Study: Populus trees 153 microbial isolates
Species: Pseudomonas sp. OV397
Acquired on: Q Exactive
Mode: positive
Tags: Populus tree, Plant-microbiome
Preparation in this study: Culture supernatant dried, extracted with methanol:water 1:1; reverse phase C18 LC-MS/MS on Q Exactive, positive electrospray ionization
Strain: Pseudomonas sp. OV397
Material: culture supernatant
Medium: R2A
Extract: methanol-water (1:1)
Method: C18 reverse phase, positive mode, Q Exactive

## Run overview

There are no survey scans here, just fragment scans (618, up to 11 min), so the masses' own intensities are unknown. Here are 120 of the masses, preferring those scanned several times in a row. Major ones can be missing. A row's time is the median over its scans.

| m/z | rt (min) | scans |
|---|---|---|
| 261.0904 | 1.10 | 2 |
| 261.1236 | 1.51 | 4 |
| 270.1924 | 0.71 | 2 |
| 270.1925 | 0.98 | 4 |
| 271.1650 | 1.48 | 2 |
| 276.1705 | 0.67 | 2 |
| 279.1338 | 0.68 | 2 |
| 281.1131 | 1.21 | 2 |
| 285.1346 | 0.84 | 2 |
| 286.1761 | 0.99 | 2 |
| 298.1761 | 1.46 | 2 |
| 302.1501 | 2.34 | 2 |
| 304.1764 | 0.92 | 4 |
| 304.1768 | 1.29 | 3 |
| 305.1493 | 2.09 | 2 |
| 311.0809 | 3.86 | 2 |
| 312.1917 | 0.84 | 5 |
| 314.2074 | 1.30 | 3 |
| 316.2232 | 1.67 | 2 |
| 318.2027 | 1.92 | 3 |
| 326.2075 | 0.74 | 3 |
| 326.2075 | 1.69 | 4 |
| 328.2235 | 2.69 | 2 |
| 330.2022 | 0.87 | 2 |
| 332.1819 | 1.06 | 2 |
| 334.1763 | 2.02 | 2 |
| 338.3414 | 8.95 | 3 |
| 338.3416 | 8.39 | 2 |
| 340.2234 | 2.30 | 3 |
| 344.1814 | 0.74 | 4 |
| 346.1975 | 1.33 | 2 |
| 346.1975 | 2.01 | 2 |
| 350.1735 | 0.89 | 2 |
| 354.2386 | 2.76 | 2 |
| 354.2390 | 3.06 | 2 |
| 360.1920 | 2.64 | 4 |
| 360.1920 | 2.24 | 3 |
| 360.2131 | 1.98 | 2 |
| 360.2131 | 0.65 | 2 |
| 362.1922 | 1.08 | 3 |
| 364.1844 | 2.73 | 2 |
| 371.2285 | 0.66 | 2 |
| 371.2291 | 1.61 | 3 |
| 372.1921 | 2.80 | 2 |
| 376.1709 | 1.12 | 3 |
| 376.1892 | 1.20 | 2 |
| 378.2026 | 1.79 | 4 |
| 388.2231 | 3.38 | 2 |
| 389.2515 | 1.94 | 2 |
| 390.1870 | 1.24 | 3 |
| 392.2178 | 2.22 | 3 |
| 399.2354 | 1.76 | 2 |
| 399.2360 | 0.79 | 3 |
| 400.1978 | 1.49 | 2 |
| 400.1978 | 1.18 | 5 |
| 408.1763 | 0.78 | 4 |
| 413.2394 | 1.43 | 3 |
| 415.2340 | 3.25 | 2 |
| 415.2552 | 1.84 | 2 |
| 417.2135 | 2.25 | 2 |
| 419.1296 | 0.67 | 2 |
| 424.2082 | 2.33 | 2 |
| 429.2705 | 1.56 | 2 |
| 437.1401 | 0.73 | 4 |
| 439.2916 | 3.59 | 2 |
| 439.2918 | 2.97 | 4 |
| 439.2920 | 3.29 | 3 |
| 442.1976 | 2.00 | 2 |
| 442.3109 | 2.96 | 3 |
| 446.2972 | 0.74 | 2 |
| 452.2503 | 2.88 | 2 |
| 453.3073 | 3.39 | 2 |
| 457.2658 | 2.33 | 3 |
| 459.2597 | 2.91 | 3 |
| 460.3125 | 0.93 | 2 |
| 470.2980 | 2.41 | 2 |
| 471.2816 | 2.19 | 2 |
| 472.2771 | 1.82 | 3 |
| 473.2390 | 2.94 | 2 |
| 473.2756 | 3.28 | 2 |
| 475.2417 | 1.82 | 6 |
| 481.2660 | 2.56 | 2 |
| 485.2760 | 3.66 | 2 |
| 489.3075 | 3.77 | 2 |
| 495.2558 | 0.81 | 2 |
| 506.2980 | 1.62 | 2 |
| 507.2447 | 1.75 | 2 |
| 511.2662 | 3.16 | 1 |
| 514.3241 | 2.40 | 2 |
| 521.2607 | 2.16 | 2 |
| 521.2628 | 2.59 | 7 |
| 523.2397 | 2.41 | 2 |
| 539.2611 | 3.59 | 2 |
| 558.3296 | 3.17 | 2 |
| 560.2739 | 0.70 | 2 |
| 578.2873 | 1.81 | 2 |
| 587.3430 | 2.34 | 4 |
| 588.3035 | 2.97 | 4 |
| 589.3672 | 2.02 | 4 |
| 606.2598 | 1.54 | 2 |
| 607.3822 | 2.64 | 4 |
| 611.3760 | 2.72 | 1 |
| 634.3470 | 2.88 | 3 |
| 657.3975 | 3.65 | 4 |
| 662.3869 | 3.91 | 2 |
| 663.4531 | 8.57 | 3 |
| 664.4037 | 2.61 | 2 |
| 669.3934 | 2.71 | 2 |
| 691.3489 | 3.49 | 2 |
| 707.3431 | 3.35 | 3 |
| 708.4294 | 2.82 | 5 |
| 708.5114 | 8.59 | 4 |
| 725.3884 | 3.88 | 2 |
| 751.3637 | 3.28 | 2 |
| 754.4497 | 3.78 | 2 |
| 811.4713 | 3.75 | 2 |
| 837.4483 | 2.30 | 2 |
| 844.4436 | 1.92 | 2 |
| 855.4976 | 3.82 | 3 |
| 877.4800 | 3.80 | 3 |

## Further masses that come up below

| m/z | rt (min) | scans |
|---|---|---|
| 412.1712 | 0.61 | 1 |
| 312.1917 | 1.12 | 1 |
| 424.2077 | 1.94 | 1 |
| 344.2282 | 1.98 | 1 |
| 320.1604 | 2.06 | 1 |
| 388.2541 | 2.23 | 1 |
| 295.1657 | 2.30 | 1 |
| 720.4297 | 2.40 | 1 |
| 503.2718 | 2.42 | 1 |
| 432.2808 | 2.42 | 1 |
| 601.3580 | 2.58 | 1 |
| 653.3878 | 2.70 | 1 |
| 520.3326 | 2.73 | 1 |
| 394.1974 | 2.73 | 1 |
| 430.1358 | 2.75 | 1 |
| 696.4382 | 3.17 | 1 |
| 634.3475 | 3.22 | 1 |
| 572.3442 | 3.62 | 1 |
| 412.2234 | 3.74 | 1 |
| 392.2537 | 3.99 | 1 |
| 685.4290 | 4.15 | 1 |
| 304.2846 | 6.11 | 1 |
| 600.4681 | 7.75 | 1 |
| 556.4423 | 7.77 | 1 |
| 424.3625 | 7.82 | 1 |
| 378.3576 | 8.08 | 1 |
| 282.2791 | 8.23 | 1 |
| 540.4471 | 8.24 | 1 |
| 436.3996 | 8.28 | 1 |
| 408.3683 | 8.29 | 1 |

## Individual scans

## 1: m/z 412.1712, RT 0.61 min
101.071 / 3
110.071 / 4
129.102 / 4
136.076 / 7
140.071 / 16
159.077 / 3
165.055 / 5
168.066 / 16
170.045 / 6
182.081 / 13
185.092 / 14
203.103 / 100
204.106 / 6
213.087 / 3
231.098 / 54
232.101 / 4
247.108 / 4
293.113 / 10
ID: Tentatively Thr-Glu-Tyr, CC(O)C(N)C(=O)NC(CCC(=O)O)C(=O)NC(Cc1ccc(O)cc1)C(=O)O or a related isomer (C18H25N3O8, [M+H]+).
Chance of each structure for C18H25N3O8 [M+H]+: Thr-Glu-Tyr, CC(O)C(N)C(=O)NC(CCC(=O)O)C(=O)NC(Cc1ccc(O)cc1)C(=O)O: 25% | other: 75%
Annotated peaks: m/z 293.113 C14H17N2O5+ | m/z 231.098 C9H15N2O5+ | m/z 203.103 C8H15N2O4+ | m/z 185.092 C8H13N2O3+ | m/z 182.081 C9H12NO3+ | m/z 170.045 C7H8NO4+ | m/z 168.066 C8H10NO3+ | m/z 165.055 C9H9O3+ | m/z 140.071 C7H10NO2+ | m/z 136.076 C8H10NO+

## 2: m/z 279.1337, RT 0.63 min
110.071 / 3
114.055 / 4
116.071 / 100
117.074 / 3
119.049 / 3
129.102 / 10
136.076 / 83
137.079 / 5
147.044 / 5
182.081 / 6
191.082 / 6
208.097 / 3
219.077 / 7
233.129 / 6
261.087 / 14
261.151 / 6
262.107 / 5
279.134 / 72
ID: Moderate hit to tyrosyl-proline, NC(Cc1ccc(O)cc1)C(=O)N1CCCC1C(=O)O; C14H18N2O4 as [M+H]+. The formula is firmer than the structure.
Annotated peaks: m/z 279.134 C14H19N2O4+ precursor | m/z 262.107 C14H16NO4+ | m/z 147.044 C9H7O2+ | m/z 136.076 C8H10NO+ | m/z 119.049 C8H7O+ | m/z 116.071 C5H10NO2+ | m/z 114.055 C5H8NO2+

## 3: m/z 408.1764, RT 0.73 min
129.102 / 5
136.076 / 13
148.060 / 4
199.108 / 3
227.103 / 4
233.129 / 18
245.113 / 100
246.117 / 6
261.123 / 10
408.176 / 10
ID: Likely Tyr-Pro-Glu, NC(Cc1ccc(O)cc1)C(=O)N1CCCC1C(=O)NC(CCC(=O)O)C(=O)O or a close isomer (C19H25N3O7, [M+H]+).
Annotated peaks: m/z 408.176 C19H26N3O7+ precursor | m/z 261.123 C14H17N2O3+ | m/z 245.113 C10H17N2O5+ | m/z 233.129 C13H17N2O2+ | m/z 136.076 C8H10NO+

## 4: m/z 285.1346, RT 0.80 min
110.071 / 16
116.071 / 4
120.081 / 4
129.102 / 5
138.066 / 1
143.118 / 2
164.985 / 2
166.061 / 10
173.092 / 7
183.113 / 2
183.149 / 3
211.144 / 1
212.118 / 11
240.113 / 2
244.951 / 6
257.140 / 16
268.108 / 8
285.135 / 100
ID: Tentatively CYCLO(-HIS-PHE), O=C1NC(Cc2cnc[nH]2)C(=O)NC1Cc1ccccc1 or a related isomer (C15H16N4O2, [M+H]+).
Annotated peaks: m/z 285.135 C15H17N4O2+ precursor | m/z 268.108 C15H14N3O2+ | m/z 257.140 C14H17N4O+ | m/z 240.113 C14H14N3O+ | m/z 212.118 C13H14N3+ | m/z 166.061 C7H8N3O2+ | m/z 138.066 C6H8N3O+ | m/z 116.071 C5H10NO2+ | m/z 110.071 C5H8N3+

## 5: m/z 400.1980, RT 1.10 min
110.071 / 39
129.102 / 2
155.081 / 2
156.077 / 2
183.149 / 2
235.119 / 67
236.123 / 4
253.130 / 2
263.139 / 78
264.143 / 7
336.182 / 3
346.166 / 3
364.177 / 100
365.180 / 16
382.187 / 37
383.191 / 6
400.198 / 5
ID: Tentatively NC(Cc1cnc[nH]1)C(=O)N1CCCC1C(=O)NC(Cc1ccccc1)C(=O)O or a related isomer (C20H25N5O4, [M+H]+).
Annotated peaks: m/z 400.198 C20H26N5O4+ precursor | m/z 382.187 C20H24N5O3+ | m/z 364.177 C20H22N5O2+ | m/z 263.139 C14H19N2O3+ | m/z 235.119 C11H15N4O2+ | m/z 110.071 C5H8N3+

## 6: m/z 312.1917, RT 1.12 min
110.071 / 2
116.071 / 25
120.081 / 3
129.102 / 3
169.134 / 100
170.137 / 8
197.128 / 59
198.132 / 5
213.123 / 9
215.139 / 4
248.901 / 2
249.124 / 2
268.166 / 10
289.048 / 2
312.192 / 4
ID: Tentatively Pro-Val-Pro, CC(C)C(NC(=O)C1CCCN1)C(=O)N1CCCC1C(=O)O or a related isomer (C15H25N3O4, [M+H]+). Class: Carboxylic acids and derivatives.
Chance of each structure for C15H25N3O4 [M+H]+: Pro-Val-Pro, CC(C)C(NC(=O)C1CCCN1)C(=O)N1CCCC1C(=O)O: 42% | Val-pro-pro, CC(C)C(N)C(=O)N1CCCC1C(=O)N1CCCC1C(=O)O: 11% | other: 47%
Annotated peaks: m/z 312.192 C15H26N3O4+ precursor | m/z 268.166 C13H22N3O3+ | m/z 215.139 C10H19N2O3+ | m/z 213.123 C10H17N2O3+ | m/z 197.128 C10H17N2O2+ | m/z 169.134 C9H17N2O+ | m/z 116.071 C5H10NO2+

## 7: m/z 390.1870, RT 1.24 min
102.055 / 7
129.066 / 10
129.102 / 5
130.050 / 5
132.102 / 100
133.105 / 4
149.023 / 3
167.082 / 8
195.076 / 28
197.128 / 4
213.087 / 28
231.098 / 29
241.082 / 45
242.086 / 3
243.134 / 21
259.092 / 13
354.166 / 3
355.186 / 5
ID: Tentatively Glu-Ile-Glu, CCC(C)C(NC(=O)C(N)CCC(=O)O)C(=O)NC(CCC(=O)O)C(=O)O or a related isomer (C16H27N3O8, [M+H]+).
Annotated peaks: m/z 259.092 C10H15N2O6+ | m/z 243.134 C11H19N2O4+ | m/z 241.082 C10H13N2O5+ | m/z 231.098 C9H15N2O5+ | m/z 213.087 C9H13N2O4+ | m/z 197.128 C10H17N2O2+ | m/z 195.076 C9H11N2O3+ | m/z 167.082 C8H11N2O2+ | m/z 132.102 C6H14NO2+ | m/z 130.050 C5H8NO3+ | m/z 129.066 C5H9N2O2+ | m/z 102.055 C4H8NO2+

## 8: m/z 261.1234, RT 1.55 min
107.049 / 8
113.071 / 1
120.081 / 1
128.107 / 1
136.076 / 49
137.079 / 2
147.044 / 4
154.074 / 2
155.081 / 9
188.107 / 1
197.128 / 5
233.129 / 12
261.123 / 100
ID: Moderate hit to cyclo(tyrosyl-prolyl), O=C1C(Cc2ccc(O)cc2)N=C(O)C2CCCN12; C14H16N2O3 as [M+H]+. The formula is firmer than the structure.
Annotated peaks: m/z 261.123 C14H17N2O3+ precursor | m/z 233.129 C13H17N2O2+ | m/z 188.107 C12H14NO+ | m/z 155.081 C7H11N2O2+ | m/z 147.044 C9H7O2+ | m/z 136.076 C8H10NO+ | m/z 113.071 C5H9N2O+ | m/z 107.049 C7H7O+

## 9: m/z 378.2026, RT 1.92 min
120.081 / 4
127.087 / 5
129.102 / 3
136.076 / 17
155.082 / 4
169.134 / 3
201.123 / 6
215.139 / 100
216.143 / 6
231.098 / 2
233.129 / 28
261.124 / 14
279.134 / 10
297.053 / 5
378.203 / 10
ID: Likely Tyr-Pro-Val, CC(C)C(NC(=O)C1CCCN1C(=O)C(N)Cc1ccc(O)cc1)C(=O)O or a close isomer (C19H27N3O5, [M+H]+). Class: Carboxylic acids and derivatives.
Annotated peaks: m/z 378.203 C19H28N3O5+ precursor | m/z 279.134 C14H19N2O4+ | m/z 261.124 C14H17N2O3+ | m/z 233.129 C13H17N2O2+ | m/z 215.139 C10H19N2O3+ | m/z 201.123 C9H17N2O3+ | m/z 155.082 C7H11N2O2+ | m/z 136.076 C8H10NO+ | m/z 127.087 C6H11N2O+

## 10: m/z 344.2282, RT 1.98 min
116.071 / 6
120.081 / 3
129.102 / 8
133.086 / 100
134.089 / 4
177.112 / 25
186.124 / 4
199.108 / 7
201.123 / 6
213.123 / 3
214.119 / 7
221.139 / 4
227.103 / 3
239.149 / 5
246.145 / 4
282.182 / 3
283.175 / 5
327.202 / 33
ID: Likely heptaethylene glycol, OCCOCCOCCOCCOCCOCCOCCO (C14H30O8, [M+NH4]+).
Chance of each structure for C14H30O8 [M+NH4]+: heptaethylene glycol, OCCOCCOCCOCCOCCOCCOCCO: 78% | other: 22%
Annotated peaks: m/z 327.202 C14H31O8+ | m/z 283.175 C12H27O7+ from *OCCOCCOCCOCCOCCOCCO | m/z 239.149 C10H23O6+ from *OCCOCCOCCOCCOCCO | m/z 177.112 C8H17O4+ from *CCOCCOCCOCCO | m/z 133.086 C6H13O3+ from *CCOCCOCCO

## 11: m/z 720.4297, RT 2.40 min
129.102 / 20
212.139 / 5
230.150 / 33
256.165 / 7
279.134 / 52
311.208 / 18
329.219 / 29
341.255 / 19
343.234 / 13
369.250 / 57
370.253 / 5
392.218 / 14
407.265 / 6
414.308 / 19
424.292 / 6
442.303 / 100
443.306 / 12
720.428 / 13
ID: Tentatively CCC(C)C(NC(=O)C(NC(=O)C(CCCCN)NC(=O)C(N)C(C)O)C(C)C)C(=O)N1CCCC1C(=O)NC(Cc1ccc(O)cc1)C(=O)O or a related isomer (C35H57N7O9, [M+H]+).
Annotated peaks: m/z 720.428 C35H58N7O9+ precursor | m/z 414.308 C20H40N5O4+ | m/z 343.234 C16H31N4O4+ | m/z 341.255 C17H33N4O3+ | m/z 329.219 C15H29N4O4+ | m/z 279.134 C14H19N2O4+ | m/z 256.165 C12H22N3O3+ | m/z 230.150 C10H20N3O3+ | m/z 212.139 C10H18N3O2+

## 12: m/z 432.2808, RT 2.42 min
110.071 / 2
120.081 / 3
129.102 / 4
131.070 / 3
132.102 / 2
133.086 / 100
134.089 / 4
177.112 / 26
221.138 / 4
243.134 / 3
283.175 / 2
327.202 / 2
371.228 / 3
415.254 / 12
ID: C18H38O10, seen as [M+NH4]+; assigned to Nonaethylene glycol, OCCOCCOCCOCCOCCOCCOCCOCCOCCO. Class: Organooxygen compounds.
Chance of each structure for C18H38O10 [M+NH4]+: Nonaethylene glycol, OCCOCCOCCOCCOCCOCCOCCOCCOCCO: 91% | other: 9%
Annotated peaks: m/z 415.254 C18H39O10+ | m/z 221.138 C10H21O5+ from *CCOCCOCCOCCOCCO | m/z 177.112 C8H17O4+ from *CCOCCOCCOCCO | m/z 133.086 C6H13O3+ from *CCOCCOCCO

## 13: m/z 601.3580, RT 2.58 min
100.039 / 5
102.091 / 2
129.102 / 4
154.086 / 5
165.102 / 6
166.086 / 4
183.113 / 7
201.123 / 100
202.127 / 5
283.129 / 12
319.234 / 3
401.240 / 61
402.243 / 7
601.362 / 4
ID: Putatively deferrioxamine E (C27H48N6O9, [M+H]+): O=C1CCC(=O)N(O)CCCCCNC(=O)CCC(=O)N(O)CCCCCNC(=O)CCC(=O)N(O)CCCCCN1.
Annotated peaks: m/z 601.362 C27H49N6O9+ precursor | m/z 401.240 C18H33N4O6+ | m/z 319.234 C14H31N4O4+ | m/z 283.129 C13H19N2O5+ | m/z 201.123 C9H17N2O3+ | m/z 183.113 C9H15N2O2+ | m/z 166.086 C9H12NO2+ | m/z 165.102 C9H13N2O+ | m/z 154.086 C8H12NO2+ | m/z 102.091 C5H12NO+ | m/z 100.039 C4H6NO2+

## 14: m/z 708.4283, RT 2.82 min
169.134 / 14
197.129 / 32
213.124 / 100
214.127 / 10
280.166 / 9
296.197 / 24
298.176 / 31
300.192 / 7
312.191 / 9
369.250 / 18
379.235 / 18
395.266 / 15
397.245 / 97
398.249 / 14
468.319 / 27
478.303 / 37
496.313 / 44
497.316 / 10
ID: Likely CC(C)C(NC(=O)C(NC(=O)C1CCCN1C(=O)C(N)C(C)O)C(C)C)C(=O)NC(C(=O)N1CCCC1C(=O)N1CCCC1C(=O)O)C(C)C or a close isomer (C34H57N7O9, [M+H]+). Class: Polypeptides.
Annotated peaks: m/z 496.313 C24H42N5O6+ | m/z 379.235 C19H31N4O4+ | m/z 312.191 C15H26N3O4+ | m/z 300.192 C14H26N3O4+ | m/z 298.176 C14H24N3O4+ | m/z 296.197 C15H26N3O3+ | m/z 280.166 C14H22N3O3+ | m/z 213.124 C10H17N2O3+ | m/z 197.129 C10H17N2O2+ | m/z 169.134 C9H17N2O+

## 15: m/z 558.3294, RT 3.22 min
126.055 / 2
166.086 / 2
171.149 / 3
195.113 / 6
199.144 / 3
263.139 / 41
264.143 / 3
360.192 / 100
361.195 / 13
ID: Likely CC(C)C(N)C(=O)NC(C(=O)N1CCCC1C(=O)N1CCCC1C(=O)NC(Cc1ccccc1)C(=O)O)C(C)C or a close isomer (C29H43N5O6, [M+H]+).
Annotated peaks: m/z 360.192 C19H26N3O4+ | m/z 263.139 C14H19N2O3+ | m/z 195.113 C10H15N2O2+

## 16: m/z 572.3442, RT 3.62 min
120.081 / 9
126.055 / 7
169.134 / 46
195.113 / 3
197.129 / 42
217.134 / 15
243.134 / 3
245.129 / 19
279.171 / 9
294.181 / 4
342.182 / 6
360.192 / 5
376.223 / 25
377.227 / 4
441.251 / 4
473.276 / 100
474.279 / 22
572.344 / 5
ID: Tentatively CC(C)CC(NC(=O)C(Cc1ccccc1)NC(=O)C1CCCN1C(=O)C1CCCN1C(=O)C(N)C(C)C)C(=O)O or a related isomer (C30H45N5O6, [M+H]+).
Annotated peaks: m/z 572.344 C30H46N5O6+ precursor | m/z 473.276 C25H37N4O5+ | m/z 376.223 C20H30N3O4+ | m/z 360.192 C19H26N3O4+ | m/z 342.182 C19H24N3O3+ | m/z 294.181 C15H24N3O3+ | m/z 279.171 C15H23N2O3+ | m/z 245.129 C14H17N2O2+ | m/z 217.134 C13H17N2O+ | m/z 197.129 C10H17N2O2+ | m/z 169.134 C9H17N2O+ | m/z 126.055 C6H8NO2+

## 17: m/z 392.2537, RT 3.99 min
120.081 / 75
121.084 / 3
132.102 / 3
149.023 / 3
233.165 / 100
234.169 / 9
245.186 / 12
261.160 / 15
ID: Tentatively Phe-Leu-Leu, CC(C)CC(NC(=O)C(CC(C)C)NC(=O)C(N)Cc1ccccc1)C(=O)O or a related isomer (C21H33N3O4, [M+H]+).
Chance of each structure for C21H33N3O4 [M+H]+: Phe-Leu-Leu, CC(C)CC(NC(=O)C(CC(C)C)NC(=O)C(N)Cc1ccccc1)C(=O)O: 34% | Phe-Leu-Ile, CCC(C)C(NC(=O)C(CC(C)C)NC(=O)C(N)Cc1ccccc1)C(=O)O: 14% | Phe-Ile-Leu, CCC(C)C(NC(=O)C(N)Cc1ccccc1)C(=O)NC(CC(C)C)C(=O)O: 8% | Phe-Ile-Ile, CCC(C)C(NC(=O)C(NC(=O)C(N)Cc1ccccc1)C(C)CC)C(=O)O: 5% | other: 39%
Annotated peaks: m/z 261.160 C15H21N2O2+ | m/z 245.186 C12H25N2O3+ | m/z 233.165 C14H21N2O+

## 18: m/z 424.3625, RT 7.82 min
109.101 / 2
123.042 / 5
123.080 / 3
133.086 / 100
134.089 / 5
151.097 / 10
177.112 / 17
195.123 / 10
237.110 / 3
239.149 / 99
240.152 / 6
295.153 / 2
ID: Likely Laureth-5, CCCCCCCCCCCCOCCOCCOCCOCCOCCO or a close isomer (C22H46O6, [M+NH4]+).
Chance of each structure for C22H46O6 [M+NH4]+: Laureth-5, CCCCCCCCCCCCOCCOCCOCCOCCOCCO: 44% | CCCCCCCCCCC(C)OCCOCCOCCOCCOCCO: 17% | CCCCCCCCCC(CC)OCCOCCOCCOCCOCCO: 4% | CCCCCCCC(CCCC)OCCOCCOCCOCCOCCO: 3% | other: 32%
Annotated peaks: m/z 239.149 C10H23O6+ | m/z 195.123 C8H19O5+ | m/z 151.097 C6H15O4+

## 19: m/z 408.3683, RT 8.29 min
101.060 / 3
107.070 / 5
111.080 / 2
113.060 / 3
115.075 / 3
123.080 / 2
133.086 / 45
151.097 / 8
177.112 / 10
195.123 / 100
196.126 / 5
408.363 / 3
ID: Tentatively 2-[2-[2-(2-tetradecoxyethoxy)ethoxy]ethoxy]ethanol, CCCCCCCCCCCCCCOCCOCCOCCOCCO or a related isomer (C22H46O5, [M+NH4]+).
Annotated peaks: m/z 195.123 C8H19O5+ | m/z 151.097 C6H15O4+ | m/z 107.070 C4H11O3+

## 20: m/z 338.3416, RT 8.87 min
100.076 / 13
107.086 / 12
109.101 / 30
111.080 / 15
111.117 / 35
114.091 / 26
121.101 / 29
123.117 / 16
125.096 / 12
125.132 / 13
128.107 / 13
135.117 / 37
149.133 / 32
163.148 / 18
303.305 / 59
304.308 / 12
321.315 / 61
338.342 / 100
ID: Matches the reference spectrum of FA 22:1 amide: C22H43NO, ion [M+H]+.
Annotated peaks: m/z 338.342 C22H44NO+ precursor | m/z 321.315 C22H41O+ | m/z 303.305 C22H39+ | m/z 163.148 C12H19+ | m/z 149.133 C11H17+ | m/z 135.117 C10H15+ | m/z 128.107 C7H14NO+ | m/z 125.132 C9H17+ | m/z 123.117 C9H15+ | m/z 121.101 C9H13+ | m/z 114.091 C6H12NO+ | m/z 111.117 C8H15+ | m/z 109.101 C8H13+

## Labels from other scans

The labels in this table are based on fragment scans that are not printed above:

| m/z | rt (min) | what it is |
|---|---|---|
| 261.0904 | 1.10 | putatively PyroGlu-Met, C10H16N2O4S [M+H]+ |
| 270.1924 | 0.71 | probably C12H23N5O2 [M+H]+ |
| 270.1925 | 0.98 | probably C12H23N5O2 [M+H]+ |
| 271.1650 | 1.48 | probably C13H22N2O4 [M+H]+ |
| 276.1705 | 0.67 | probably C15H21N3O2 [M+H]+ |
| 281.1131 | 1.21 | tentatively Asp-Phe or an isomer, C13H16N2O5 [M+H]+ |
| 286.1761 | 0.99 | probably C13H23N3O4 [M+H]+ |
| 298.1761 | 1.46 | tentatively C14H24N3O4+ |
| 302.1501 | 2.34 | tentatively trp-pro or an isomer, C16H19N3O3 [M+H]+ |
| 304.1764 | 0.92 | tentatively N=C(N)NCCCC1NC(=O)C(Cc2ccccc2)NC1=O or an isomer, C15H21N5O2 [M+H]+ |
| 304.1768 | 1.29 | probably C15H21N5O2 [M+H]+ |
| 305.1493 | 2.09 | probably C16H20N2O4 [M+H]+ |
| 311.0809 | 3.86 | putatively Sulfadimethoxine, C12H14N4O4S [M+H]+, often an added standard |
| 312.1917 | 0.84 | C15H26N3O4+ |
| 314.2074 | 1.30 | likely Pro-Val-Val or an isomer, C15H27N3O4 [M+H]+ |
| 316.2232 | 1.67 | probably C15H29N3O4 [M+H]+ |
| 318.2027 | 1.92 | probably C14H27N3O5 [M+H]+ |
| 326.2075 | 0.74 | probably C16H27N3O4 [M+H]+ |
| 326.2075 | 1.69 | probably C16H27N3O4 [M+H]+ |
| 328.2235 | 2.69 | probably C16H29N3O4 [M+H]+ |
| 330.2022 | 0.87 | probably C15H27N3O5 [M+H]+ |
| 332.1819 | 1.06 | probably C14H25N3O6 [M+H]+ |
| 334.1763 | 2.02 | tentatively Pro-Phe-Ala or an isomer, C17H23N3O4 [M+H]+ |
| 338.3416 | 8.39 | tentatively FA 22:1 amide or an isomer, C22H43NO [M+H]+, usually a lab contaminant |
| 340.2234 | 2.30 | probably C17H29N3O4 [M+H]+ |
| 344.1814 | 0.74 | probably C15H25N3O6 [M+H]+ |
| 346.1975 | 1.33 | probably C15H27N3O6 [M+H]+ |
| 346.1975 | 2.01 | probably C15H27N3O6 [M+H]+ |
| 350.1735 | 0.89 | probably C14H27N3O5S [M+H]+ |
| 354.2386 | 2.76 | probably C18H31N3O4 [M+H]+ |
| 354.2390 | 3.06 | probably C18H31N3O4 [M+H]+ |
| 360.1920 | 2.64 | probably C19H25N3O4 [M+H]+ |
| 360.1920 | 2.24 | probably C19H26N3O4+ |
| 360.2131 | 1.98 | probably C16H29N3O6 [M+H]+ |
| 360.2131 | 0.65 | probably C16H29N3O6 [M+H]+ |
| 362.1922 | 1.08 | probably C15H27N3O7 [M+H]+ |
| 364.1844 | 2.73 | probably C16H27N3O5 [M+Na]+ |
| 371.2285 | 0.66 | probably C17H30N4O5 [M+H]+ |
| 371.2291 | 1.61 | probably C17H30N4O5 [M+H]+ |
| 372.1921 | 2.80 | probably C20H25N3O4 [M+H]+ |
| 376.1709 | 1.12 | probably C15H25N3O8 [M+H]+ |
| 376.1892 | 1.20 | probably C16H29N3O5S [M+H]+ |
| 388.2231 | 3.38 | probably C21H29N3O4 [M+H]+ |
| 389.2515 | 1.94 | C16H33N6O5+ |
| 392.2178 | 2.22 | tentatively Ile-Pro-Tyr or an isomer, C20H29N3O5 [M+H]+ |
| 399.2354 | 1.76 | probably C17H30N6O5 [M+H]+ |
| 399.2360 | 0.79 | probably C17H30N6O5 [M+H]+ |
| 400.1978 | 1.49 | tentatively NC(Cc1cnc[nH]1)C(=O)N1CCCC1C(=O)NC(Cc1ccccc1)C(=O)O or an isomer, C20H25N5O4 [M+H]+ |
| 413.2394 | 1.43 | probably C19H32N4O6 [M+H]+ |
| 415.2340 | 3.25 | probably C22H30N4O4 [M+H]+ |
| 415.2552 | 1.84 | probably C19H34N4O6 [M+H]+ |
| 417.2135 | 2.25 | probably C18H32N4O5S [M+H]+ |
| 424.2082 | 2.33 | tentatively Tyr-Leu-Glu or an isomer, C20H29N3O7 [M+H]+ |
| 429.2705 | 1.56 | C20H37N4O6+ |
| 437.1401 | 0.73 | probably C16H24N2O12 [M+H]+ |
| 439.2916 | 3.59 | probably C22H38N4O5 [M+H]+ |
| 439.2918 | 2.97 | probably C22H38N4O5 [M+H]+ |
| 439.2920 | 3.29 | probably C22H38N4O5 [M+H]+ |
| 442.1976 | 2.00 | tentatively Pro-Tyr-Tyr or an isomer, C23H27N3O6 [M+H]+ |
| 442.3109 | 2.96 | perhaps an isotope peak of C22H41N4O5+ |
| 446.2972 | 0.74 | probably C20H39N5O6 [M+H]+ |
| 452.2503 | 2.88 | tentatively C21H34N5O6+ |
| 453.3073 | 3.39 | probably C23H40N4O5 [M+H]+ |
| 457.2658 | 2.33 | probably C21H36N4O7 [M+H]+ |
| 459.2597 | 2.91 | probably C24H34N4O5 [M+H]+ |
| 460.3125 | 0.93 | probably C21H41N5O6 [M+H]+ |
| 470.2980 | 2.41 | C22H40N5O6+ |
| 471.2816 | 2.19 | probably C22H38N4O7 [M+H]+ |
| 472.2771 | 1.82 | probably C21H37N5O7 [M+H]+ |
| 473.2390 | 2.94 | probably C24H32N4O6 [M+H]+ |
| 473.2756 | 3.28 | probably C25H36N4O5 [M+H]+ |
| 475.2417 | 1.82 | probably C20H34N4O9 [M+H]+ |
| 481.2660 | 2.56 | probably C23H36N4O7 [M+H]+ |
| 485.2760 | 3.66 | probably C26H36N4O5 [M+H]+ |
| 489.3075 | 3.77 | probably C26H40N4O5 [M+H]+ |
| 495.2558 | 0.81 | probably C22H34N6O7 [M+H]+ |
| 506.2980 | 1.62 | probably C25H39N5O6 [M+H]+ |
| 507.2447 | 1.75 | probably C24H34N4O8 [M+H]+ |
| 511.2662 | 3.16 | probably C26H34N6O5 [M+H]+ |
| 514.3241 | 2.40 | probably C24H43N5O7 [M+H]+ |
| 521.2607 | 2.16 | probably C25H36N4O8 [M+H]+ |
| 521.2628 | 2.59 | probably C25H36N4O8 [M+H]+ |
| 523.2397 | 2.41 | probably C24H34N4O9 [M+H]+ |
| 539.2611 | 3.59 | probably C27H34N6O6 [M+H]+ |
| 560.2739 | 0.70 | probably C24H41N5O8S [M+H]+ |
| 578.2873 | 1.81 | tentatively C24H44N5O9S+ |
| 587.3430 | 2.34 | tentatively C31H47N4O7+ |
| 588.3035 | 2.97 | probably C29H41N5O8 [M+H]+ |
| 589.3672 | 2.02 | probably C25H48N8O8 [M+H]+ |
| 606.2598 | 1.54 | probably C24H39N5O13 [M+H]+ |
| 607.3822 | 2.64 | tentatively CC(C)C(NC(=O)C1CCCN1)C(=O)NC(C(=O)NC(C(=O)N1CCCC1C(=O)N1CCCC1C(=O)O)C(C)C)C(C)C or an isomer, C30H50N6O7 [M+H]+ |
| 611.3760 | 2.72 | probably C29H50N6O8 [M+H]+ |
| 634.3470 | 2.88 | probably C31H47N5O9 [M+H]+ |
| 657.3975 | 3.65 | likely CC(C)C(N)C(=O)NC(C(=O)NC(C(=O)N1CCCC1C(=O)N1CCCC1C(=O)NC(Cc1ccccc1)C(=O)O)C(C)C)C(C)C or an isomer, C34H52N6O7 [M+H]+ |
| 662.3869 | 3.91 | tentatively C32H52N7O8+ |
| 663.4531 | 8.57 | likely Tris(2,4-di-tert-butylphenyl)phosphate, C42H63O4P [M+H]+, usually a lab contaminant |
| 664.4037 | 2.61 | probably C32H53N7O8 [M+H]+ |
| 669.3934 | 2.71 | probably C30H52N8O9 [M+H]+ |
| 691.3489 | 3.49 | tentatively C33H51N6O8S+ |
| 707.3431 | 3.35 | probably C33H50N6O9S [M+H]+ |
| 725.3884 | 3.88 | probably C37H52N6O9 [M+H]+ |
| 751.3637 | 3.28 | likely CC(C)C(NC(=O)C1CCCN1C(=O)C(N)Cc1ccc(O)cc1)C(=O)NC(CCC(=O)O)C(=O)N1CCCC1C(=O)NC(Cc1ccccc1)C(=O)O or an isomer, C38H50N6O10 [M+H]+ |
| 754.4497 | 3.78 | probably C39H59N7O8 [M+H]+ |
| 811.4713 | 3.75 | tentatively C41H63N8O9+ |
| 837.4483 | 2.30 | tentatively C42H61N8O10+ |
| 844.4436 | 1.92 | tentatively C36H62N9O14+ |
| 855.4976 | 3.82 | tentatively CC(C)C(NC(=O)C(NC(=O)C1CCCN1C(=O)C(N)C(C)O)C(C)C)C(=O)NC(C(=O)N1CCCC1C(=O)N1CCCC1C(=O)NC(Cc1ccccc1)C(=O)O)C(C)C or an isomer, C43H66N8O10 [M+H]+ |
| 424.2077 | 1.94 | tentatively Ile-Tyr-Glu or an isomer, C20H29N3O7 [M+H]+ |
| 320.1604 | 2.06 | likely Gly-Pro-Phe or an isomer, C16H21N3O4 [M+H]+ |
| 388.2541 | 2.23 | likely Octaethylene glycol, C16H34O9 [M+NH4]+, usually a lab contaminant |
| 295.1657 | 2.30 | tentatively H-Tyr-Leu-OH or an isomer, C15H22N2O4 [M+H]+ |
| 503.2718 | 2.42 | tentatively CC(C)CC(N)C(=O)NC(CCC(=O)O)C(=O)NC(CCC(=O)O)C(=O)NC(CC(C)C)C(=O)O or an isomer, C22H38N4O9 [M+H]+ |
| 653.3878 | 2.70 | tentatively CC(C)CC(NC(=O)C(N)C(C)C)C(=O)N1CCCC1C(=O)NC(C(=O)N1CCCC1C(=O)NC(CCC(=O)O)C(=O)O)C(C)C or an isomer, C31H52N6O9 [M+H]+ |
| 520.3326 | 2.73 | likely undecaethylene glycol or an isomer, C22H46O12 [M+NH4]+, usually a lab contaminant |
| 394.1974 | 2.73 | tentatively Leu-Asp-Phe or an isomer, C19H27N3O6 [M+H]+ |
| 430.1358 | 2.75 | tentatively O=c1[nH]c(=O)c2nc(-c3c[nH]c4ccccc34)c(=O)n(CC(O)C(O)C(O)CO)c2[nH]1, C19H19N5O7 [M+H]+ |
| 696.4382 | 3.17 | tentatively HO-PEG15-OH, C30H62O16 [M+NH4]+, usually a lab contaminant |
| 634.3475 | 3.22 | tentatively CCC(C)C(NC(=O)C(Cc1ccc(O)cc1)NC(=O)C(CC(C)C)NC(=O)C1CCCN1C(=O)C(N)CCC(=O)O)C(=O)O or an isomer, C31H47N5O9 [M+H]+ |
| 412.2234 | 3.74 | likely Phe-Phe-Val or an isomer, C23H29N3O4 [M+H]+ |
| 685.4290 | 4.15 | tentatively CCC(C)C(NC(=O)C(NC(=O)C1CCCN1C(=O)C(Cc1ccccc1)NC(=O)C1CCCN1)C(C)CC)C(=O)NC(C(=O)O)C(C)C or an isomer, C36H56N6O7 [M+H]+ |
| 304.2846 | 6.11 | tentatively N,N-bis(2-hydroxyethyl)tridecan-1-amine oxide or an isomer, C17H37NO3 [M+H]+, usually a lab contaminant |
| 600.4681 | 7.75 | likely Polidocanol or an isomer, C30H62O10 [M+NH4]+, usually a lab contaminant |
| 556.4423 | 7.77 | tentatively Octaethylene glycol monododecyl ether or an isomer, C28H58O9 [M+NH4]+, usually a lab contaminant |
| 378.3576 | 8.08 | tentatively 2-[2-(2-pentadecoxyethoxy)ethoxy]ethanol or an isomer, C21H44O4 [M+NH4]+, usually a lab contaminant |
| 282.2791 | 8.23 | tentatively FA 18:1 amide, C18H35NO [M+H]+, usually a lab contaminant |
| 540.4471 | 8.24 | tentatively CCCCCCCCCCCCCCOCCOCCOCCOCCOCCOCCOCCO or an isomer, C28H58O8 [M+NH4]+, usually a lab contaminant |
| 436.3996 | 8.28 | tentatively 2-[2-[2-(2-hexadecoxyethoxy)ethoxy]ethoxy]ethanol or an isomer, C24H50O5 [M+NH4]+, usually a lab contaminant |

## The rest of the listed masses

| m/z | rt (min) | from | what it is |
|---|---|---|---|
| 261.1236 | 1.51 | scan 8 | tentatively cyclo(tyrosyl-prolyl) or an isomer, C14H16N2O3 [M+H]+ |
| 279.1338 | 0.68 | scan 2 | tentatively tyrosyl-proline or an isomer, C14H18N2O4 [M+H]+ |
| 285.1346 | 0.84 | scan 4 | tentatively CYCLO(-HIS-PHE) or an isomer, C15H16N4O2 [M+H]+ |
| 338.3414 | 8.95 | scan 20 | putatively FA 22:1 amide, C22H43NO [M+H]+, usually a lab contaminant |
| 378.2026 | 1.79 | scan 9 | likely Tyr-Pro-Val or an isomer, C19H27N3O5 [M+H]+ |
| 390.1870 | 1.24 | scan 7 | tentatively Glu-Ile-Glu or an isomer, C16H27N3O8 [M+H]+ |
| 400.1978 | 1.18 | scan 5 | tentatively NC(Cc1cnc[nH]1)C(=O)N1CCCC1C(=O)NC(Cc1ccccc1)C(=O)O or an isomer, C20H25N5O4 [M+H]+ |
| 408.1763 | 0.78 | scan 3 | likely Tyr-Pro-Glu or an isomer, C19H25N3O7 [M+H]+ |
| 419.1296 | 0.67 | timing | probably [M+H-H2O]+ of the molecule that gives 437.1401 (C16H24N2O12) |
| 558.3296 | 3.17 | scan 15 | likely CC(C)C(N)C(=O)NC(C(=O)N1CCCC1C(=O)N1CCCC1C(=O)NC(Cc1ccccc1)C(=O)O)C(C)C or an isomer, C29H43N5O6 [M+H]+ |
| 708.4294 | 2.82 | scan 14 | likely CC(C)C(NC(=O)C(NC(=O)C1CCCN1C(=O)C(N)C(C)O)C(C)C)C(=O)NC(C(=O)N1CCCC1C(=O)N1CCCC1C(=O)O)C(C)C or an isomer, C34H57N7O9 [M+H]+ |
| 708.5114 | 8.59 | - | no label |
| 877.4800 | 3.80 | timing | probably [M+Na]+ of the molecule that gives 855.4976 (C43H66N8O10) |
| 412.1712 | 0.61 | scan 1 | tentatively Thr-Glu-Tyr or an isomer, C18H25N3O8 [M+H]+ |
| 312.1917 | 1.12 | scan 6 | tentatively Pro-Val-Pro or an isomer, C15H25N3O4 [M+H]+ |
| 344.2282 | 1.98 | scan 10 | likely heptaethylene glycol, C14H30O8 [M+NH4]+, usually a lab contaminant |
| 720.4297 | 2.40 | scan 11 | tentatively CCC(C)C(NC(=O)C(NC(=O)C(CCCCN)NC(=O)C(N)C(C)O)C(C)C)C(=O)N1CCCC1C(=O)NC(Cc1ccc(O)cc1)C(=O)O or an isomer, C35H57N7O9 [M+H]+ |
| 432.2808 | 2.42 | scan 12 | Nonaethylene glycol, C18H38O10 [M+NH4]+, usually a lab contaminant |
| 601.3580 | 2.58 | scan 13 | putatively deferrioxamine E, C27H48N6O9 [M+H]+ |
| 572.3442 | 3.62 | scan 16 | tentatively CC(C)CC(NC(=O)C(Cc1ccccc1)NC(=O)C1CCCN1C(=O)C1CCCN1C(=O)C(N)C(C)C)C(=O)O or an isomer, C30H45N5O6 [M+H]+ |
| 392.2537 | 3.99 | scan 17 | tentatively Phe-Leu-Leu or an isomer, C21H33N3O4 [M+H]+ |
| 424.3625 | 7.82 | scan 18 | likely Laureth-5 or an isomer, C22H46O6 [M+NH4]+, usually a lab contaminant |
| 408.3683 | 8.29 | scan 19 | tentatively 2-[2-[2-(2-tetradecoxyethoxy)ethoxy]ethoxy]ethanol or an isomer, C22H46O5 [M+NH4]+, usually a lab contaminant |

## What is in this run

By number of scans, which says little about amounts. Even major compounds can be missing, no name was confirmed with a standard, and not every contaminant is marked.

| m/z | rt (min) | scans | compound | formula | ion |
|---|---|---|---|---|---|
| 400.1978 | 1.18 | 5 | tentatively NC(Cc1cnc[nH]1)C(=O)N1CCCC1C(=O)NC(Cc1ccccc1)C(=O)O or an isomer | C20H25N5O4 | [M+H]+ |
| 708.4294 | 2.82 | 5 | likely CC(C)C(NC(=O)C(NC(=O)C1CCCN1C(=O)C(N)C(C)O)C(C)C)C(=O)NC(C(=O)N1CCCC1C(=O)N1CCCC1C(=O)O)C(C)C or an isomer | C34H57N7O9 | [M+H]+ |
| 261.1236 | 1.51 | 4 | tentatively cyclo(tyrosyl-prolyl) or an isomer | C14H16N2O3 | [M+H]+ |
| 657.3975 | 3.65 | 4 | likely CC(C)C(N)C(=O)NC(C(=O)NC(C(=O)N1CCCC1C(=O)N1CCCC1C(=O)NC(Cc1ccccc1)C(=O)O)C(C)C)C(C)C or an isomer | C34H52N6O7 | [M+H]+ |
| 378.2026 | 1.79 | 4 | likely Tyr-Pro-Val or an isomer | C19H27N3O5 | [M+H]+ |
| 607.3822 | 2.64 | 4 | tentatively CC(C)C(NC(=O)C1CCCN1)C(=O)NC(C(=O)NC(C(=O)N1CCCC1C(=O)N1CCCC1C(=O)O)C(C)C)C(C)C or an isomer | C30H50N6O7 | [M+H]+ |
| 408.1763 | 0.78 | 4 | likely Tyr-Pro-Glu or an isomer | C19H25N3O7 | [M+H]+ |
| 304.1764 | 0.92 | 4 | tentatively N=C(N)NCCCC1NC(=O)C(Cc2ccccc2)NC1=O or an isomer | C15H21N5O2 | [M+H]+ |
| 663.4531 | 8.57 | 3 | likely Tris(2,4-di-tert-butylphenyl)phosphate, usually a lab contaminant | C42H63O4P | [M+H]+ |
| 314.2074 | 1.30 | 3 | likely Pro-Val-Val or an isomer | C15H27N3O4 | [M+H]+ |
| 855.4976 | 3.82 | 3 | tentatively CC(C)C(NC(=O)C(NC(=O)C1CCCN1C(=O)C(N)C(C)O)C(C)C)C(=O)NC(C(=O)N1CCCC1C(=O)N1CCCC1C(=O)NC(Cc1ccccc1)C(=O)O)C(C)C or an isomer | C43H66N8O10 | [M+H]+ |
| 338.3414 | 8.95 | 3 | putatively FA 22:1 amide, usually a lab contaminant | C22H43NO | [M+H]+ |
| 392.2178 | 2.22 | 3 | tentatively Ile-Pro-Tyr or an isomer | C20H29N3O5 | [M+H]+ |
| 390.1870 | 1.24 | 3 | tentatively Glu-Ile-Glu or an isomer | C16H27N3O8 | [M+H]+ |
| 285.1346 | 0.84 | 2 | tentatively CYCLO(-HIS-PHE) or an isomer | C15H16N4O2 | [M+H]+ |
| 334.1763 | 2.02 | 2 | tentatively Pro-Phe-Ala or an isomer | C17H23N3O4 | [M+H]+ |
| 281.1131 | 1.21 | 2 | tentatively Asp-Phe or an isomer | C13H16N2O5 | [M+H]+ |
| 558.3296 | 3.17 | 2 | likely CC(C)C(N)C(=O)NC(C(=O)N1CCCC1C(=O)N1CCCC1C(=O)NC(Cc1ccccc1)C(=O)O)C(C)C or an isomer | C29H43N5O6 | [M+H]+ |
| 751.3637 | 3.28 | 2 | likely CC(C)C(NC(=O)C1CCCN1C(=O)C(N)Cc1ccc(O)cc1)C(=O)NC(CCC(=O)O)C(=O)N1CCCC1C(=O)NC(Cc1ccccc1)C(=O)O or an isomer | C38H50N6O10 | [M+H]+ |
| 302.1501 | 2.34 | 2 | tentatively trp-pro or an isomer | C16H19N3O3 | [M+H]+ |
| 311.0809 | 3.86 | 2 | putatively Sulfadimethoxine, often an added standard | C12H14N4O4S | [M+H]+ |
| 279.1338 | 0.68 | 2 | tentatively tyrosyl-proline or an isomer | C14H18N2O4 | [M+H]+ |
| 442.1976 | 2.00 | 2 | tentatively Pro-Tyr-Tyr or an isomer | C23H27N3O6 | [M+H]+ |
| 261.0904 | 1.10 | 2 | putatively PyroGlu-Met | C10H16N2O4S | [M+H]+ |
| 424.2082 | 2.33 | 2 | tentatively Tyr-Leu-Glu or an isomer | C20H29N3O7 | [M+H]+ |
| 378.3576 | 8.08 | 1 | tentatively 2-[2-(2-pentadecoxyethoxy)ethoxy]ethanol or an isomer, usually a lab contaminant | C21H44O4 | [M+NH4]+ |
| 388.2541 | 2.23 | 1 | likely Octaethylene glycol, usually a lab contaminant | C16H34O9 | [M+NH4]+ |
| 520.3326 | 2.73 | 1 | likely undecaethylene glycol or an isomer, usually a lab contaminant | C22H46O12 | [M+NH4]+ |
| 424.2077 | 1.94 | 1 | tentatively Ile-Tyr-Glu or an isomer | C20H29N3O7 | [M+H]+ |
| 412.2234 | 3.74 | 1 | likely Phe-Phe-Val or an isomer | C23H29N3O4 | [M+H]+ |
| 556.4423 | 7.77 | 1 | tentatively Octaethylene glycol monododecyl ether or an isomer, usually a lab contaminant | C28H58O9 | [M+NH4]+ |
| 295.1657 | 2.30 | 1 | tentatively H-Tyr-Leu-OH or an isomer | C15H22N2O4 | [M+H]+ |
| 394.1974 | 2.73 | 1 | tentatively Leu-Asp-Phe or an isomer | C19H27N3O6 | [M+H]+ |
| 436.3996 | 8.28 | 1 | tentatively 2-[2-[2-(2-hexadecoxyethoxy)ethoxy]ethoxy]ethanol or an isomer, usually a lab contaminant | C24H50O5 | [M+NH4]+ |
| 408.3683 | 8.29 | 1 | tentatively 2-[2-[2-(2-tetradecoxyethoxy)ethoxy]ethoxy]ethanol or an isomer, usually a lab contaminant | C22H46O5 | [M+NH4]+ |
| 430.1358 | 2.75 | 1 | tentatively O=c1[nH]c(=O)c2nc(-c3c[nH]c4ccccc34)c(=O)n(CC(O)C(O)C(O)CO)c2[nH]1 | C19H19N5O7 | [M+H]+ |
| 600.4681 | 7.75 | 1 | likely Polidocanol or an isomer, usually a lab contaminant | C30H62O10 | [M+NH4]+ |
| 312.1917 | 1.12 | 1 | tentatively Pro-Val-Pro or an isomer | C15H25N3O4 | [M+H]+ |
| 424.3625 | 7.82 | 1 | likely Laureth-5 or an isomer, usually a lab contaminant | C22H46O6 | [M+NH4]+ |
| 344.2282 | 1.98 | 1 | likely heptaethylene glycol, usually a lab contaminant | C14H30O8 | [M+NH4]+ |
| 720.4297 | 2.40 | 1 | tentatively CCC(C)C(NC(=O)C(NC(=O)C(CCCCN)NC(=O)C(N)C(C)O)C(C)C)C(=O)N1CCCC1C(=O)NC(Cc1ccc(O)cc1)C(=O)O or an isomer | C35H57N7O9 | [M+H]+ |
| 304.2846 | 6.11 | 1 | tentatively N,N-bis(2-hydroxyethyl)tridecan-1-amine oxide or an isomer, usually a lab contaminant | C17H37NO3 | [M+H]+ |
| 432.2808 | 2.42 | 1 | Nonaethylene glycol, usually a lab contaminant | C18H38O10 | [M+NH4]+ |
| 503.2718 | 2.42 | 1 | tentatively CC(C)CC(N)C(=O)NC(CCC(=O)O)C(=O)NC(CCC(=O)O)C(=O)NC(CC(C)C)C(=O)O or an isomer | C22H38N4O9 | [M+H]+ |
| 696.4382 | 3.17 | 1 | tentatively HO-PEG15-OH, usually a lab contaminant | C30H62O16 | [M+NH4]+ |
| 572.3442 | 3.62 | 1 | tentatively CC(C)CC(NC(=O)C(Cc1ccccc1)NC(=O)C1CCCN1C(=O)C1CCCN1C(=O)C(N)C(C)C)C(=O)O or an isomer | C30H45N5O6 | [M+H]+ |
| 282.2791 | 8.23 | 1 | tentatively FA 18:1 amide, usually a lab contaminant | C18H35NO | [M+H]+ |
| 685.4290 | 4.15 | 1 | tentatively CCC(C)C(NC(=O)C(NC(=O)C1CCCN1C(=O)C(Cc1ccccc1)NC(=O)C1CCCN1)C(C)CC)C(=O)NC(C(=O)O)C(C)C or an isomer | C36H56N6O7 | [M+H]+ |
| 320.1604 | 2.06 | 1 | likely Gly-Pro-Phe or an isomer | C16H21N3O4 | [M+H]+ |
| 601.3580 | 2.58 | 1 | putatively deferrioxamine E | C27H48N6O9 | [M+H]+ |
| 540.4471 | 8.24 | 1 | tentatively CCCCCCCCCCCCCCOCCOCCOCCOCCOCCOCCOCCO or an isomer, usually a lab contaminant | C28H58O8 | [M+NH4]+ |
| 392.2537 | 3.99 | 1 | tentatively Phe-Leu-Leu or an isomer | C21H33N3O4 | [M+H]+ |
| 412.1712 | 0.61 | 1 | tentatively Thr-Glu-Tyr or an isomer | C18H25N3O8 | [M+H]+ |
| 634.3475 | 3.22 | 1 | tentatively CCC(C)C(NC(=O)C(Cc1ccc(O)cc1)NC(=O)C(CC(C)C)NC(=O)C1CCCN1C(=O)C(N)CCC(=O)O)C(=O)O or an isomer | C31H47N5O9 | [M+H]+ |
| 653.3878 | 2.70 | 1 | tentatively CC(C)CC(NC(=O)C(N)C(C)C)C(=O)N1CCCC1C(=O)NC(C(=O)N1CCCC1C(=O)NC(CCC(=O)O)C(=O)O)C(C)C or an isomer | C31H52N6O9 | [M+H]+ |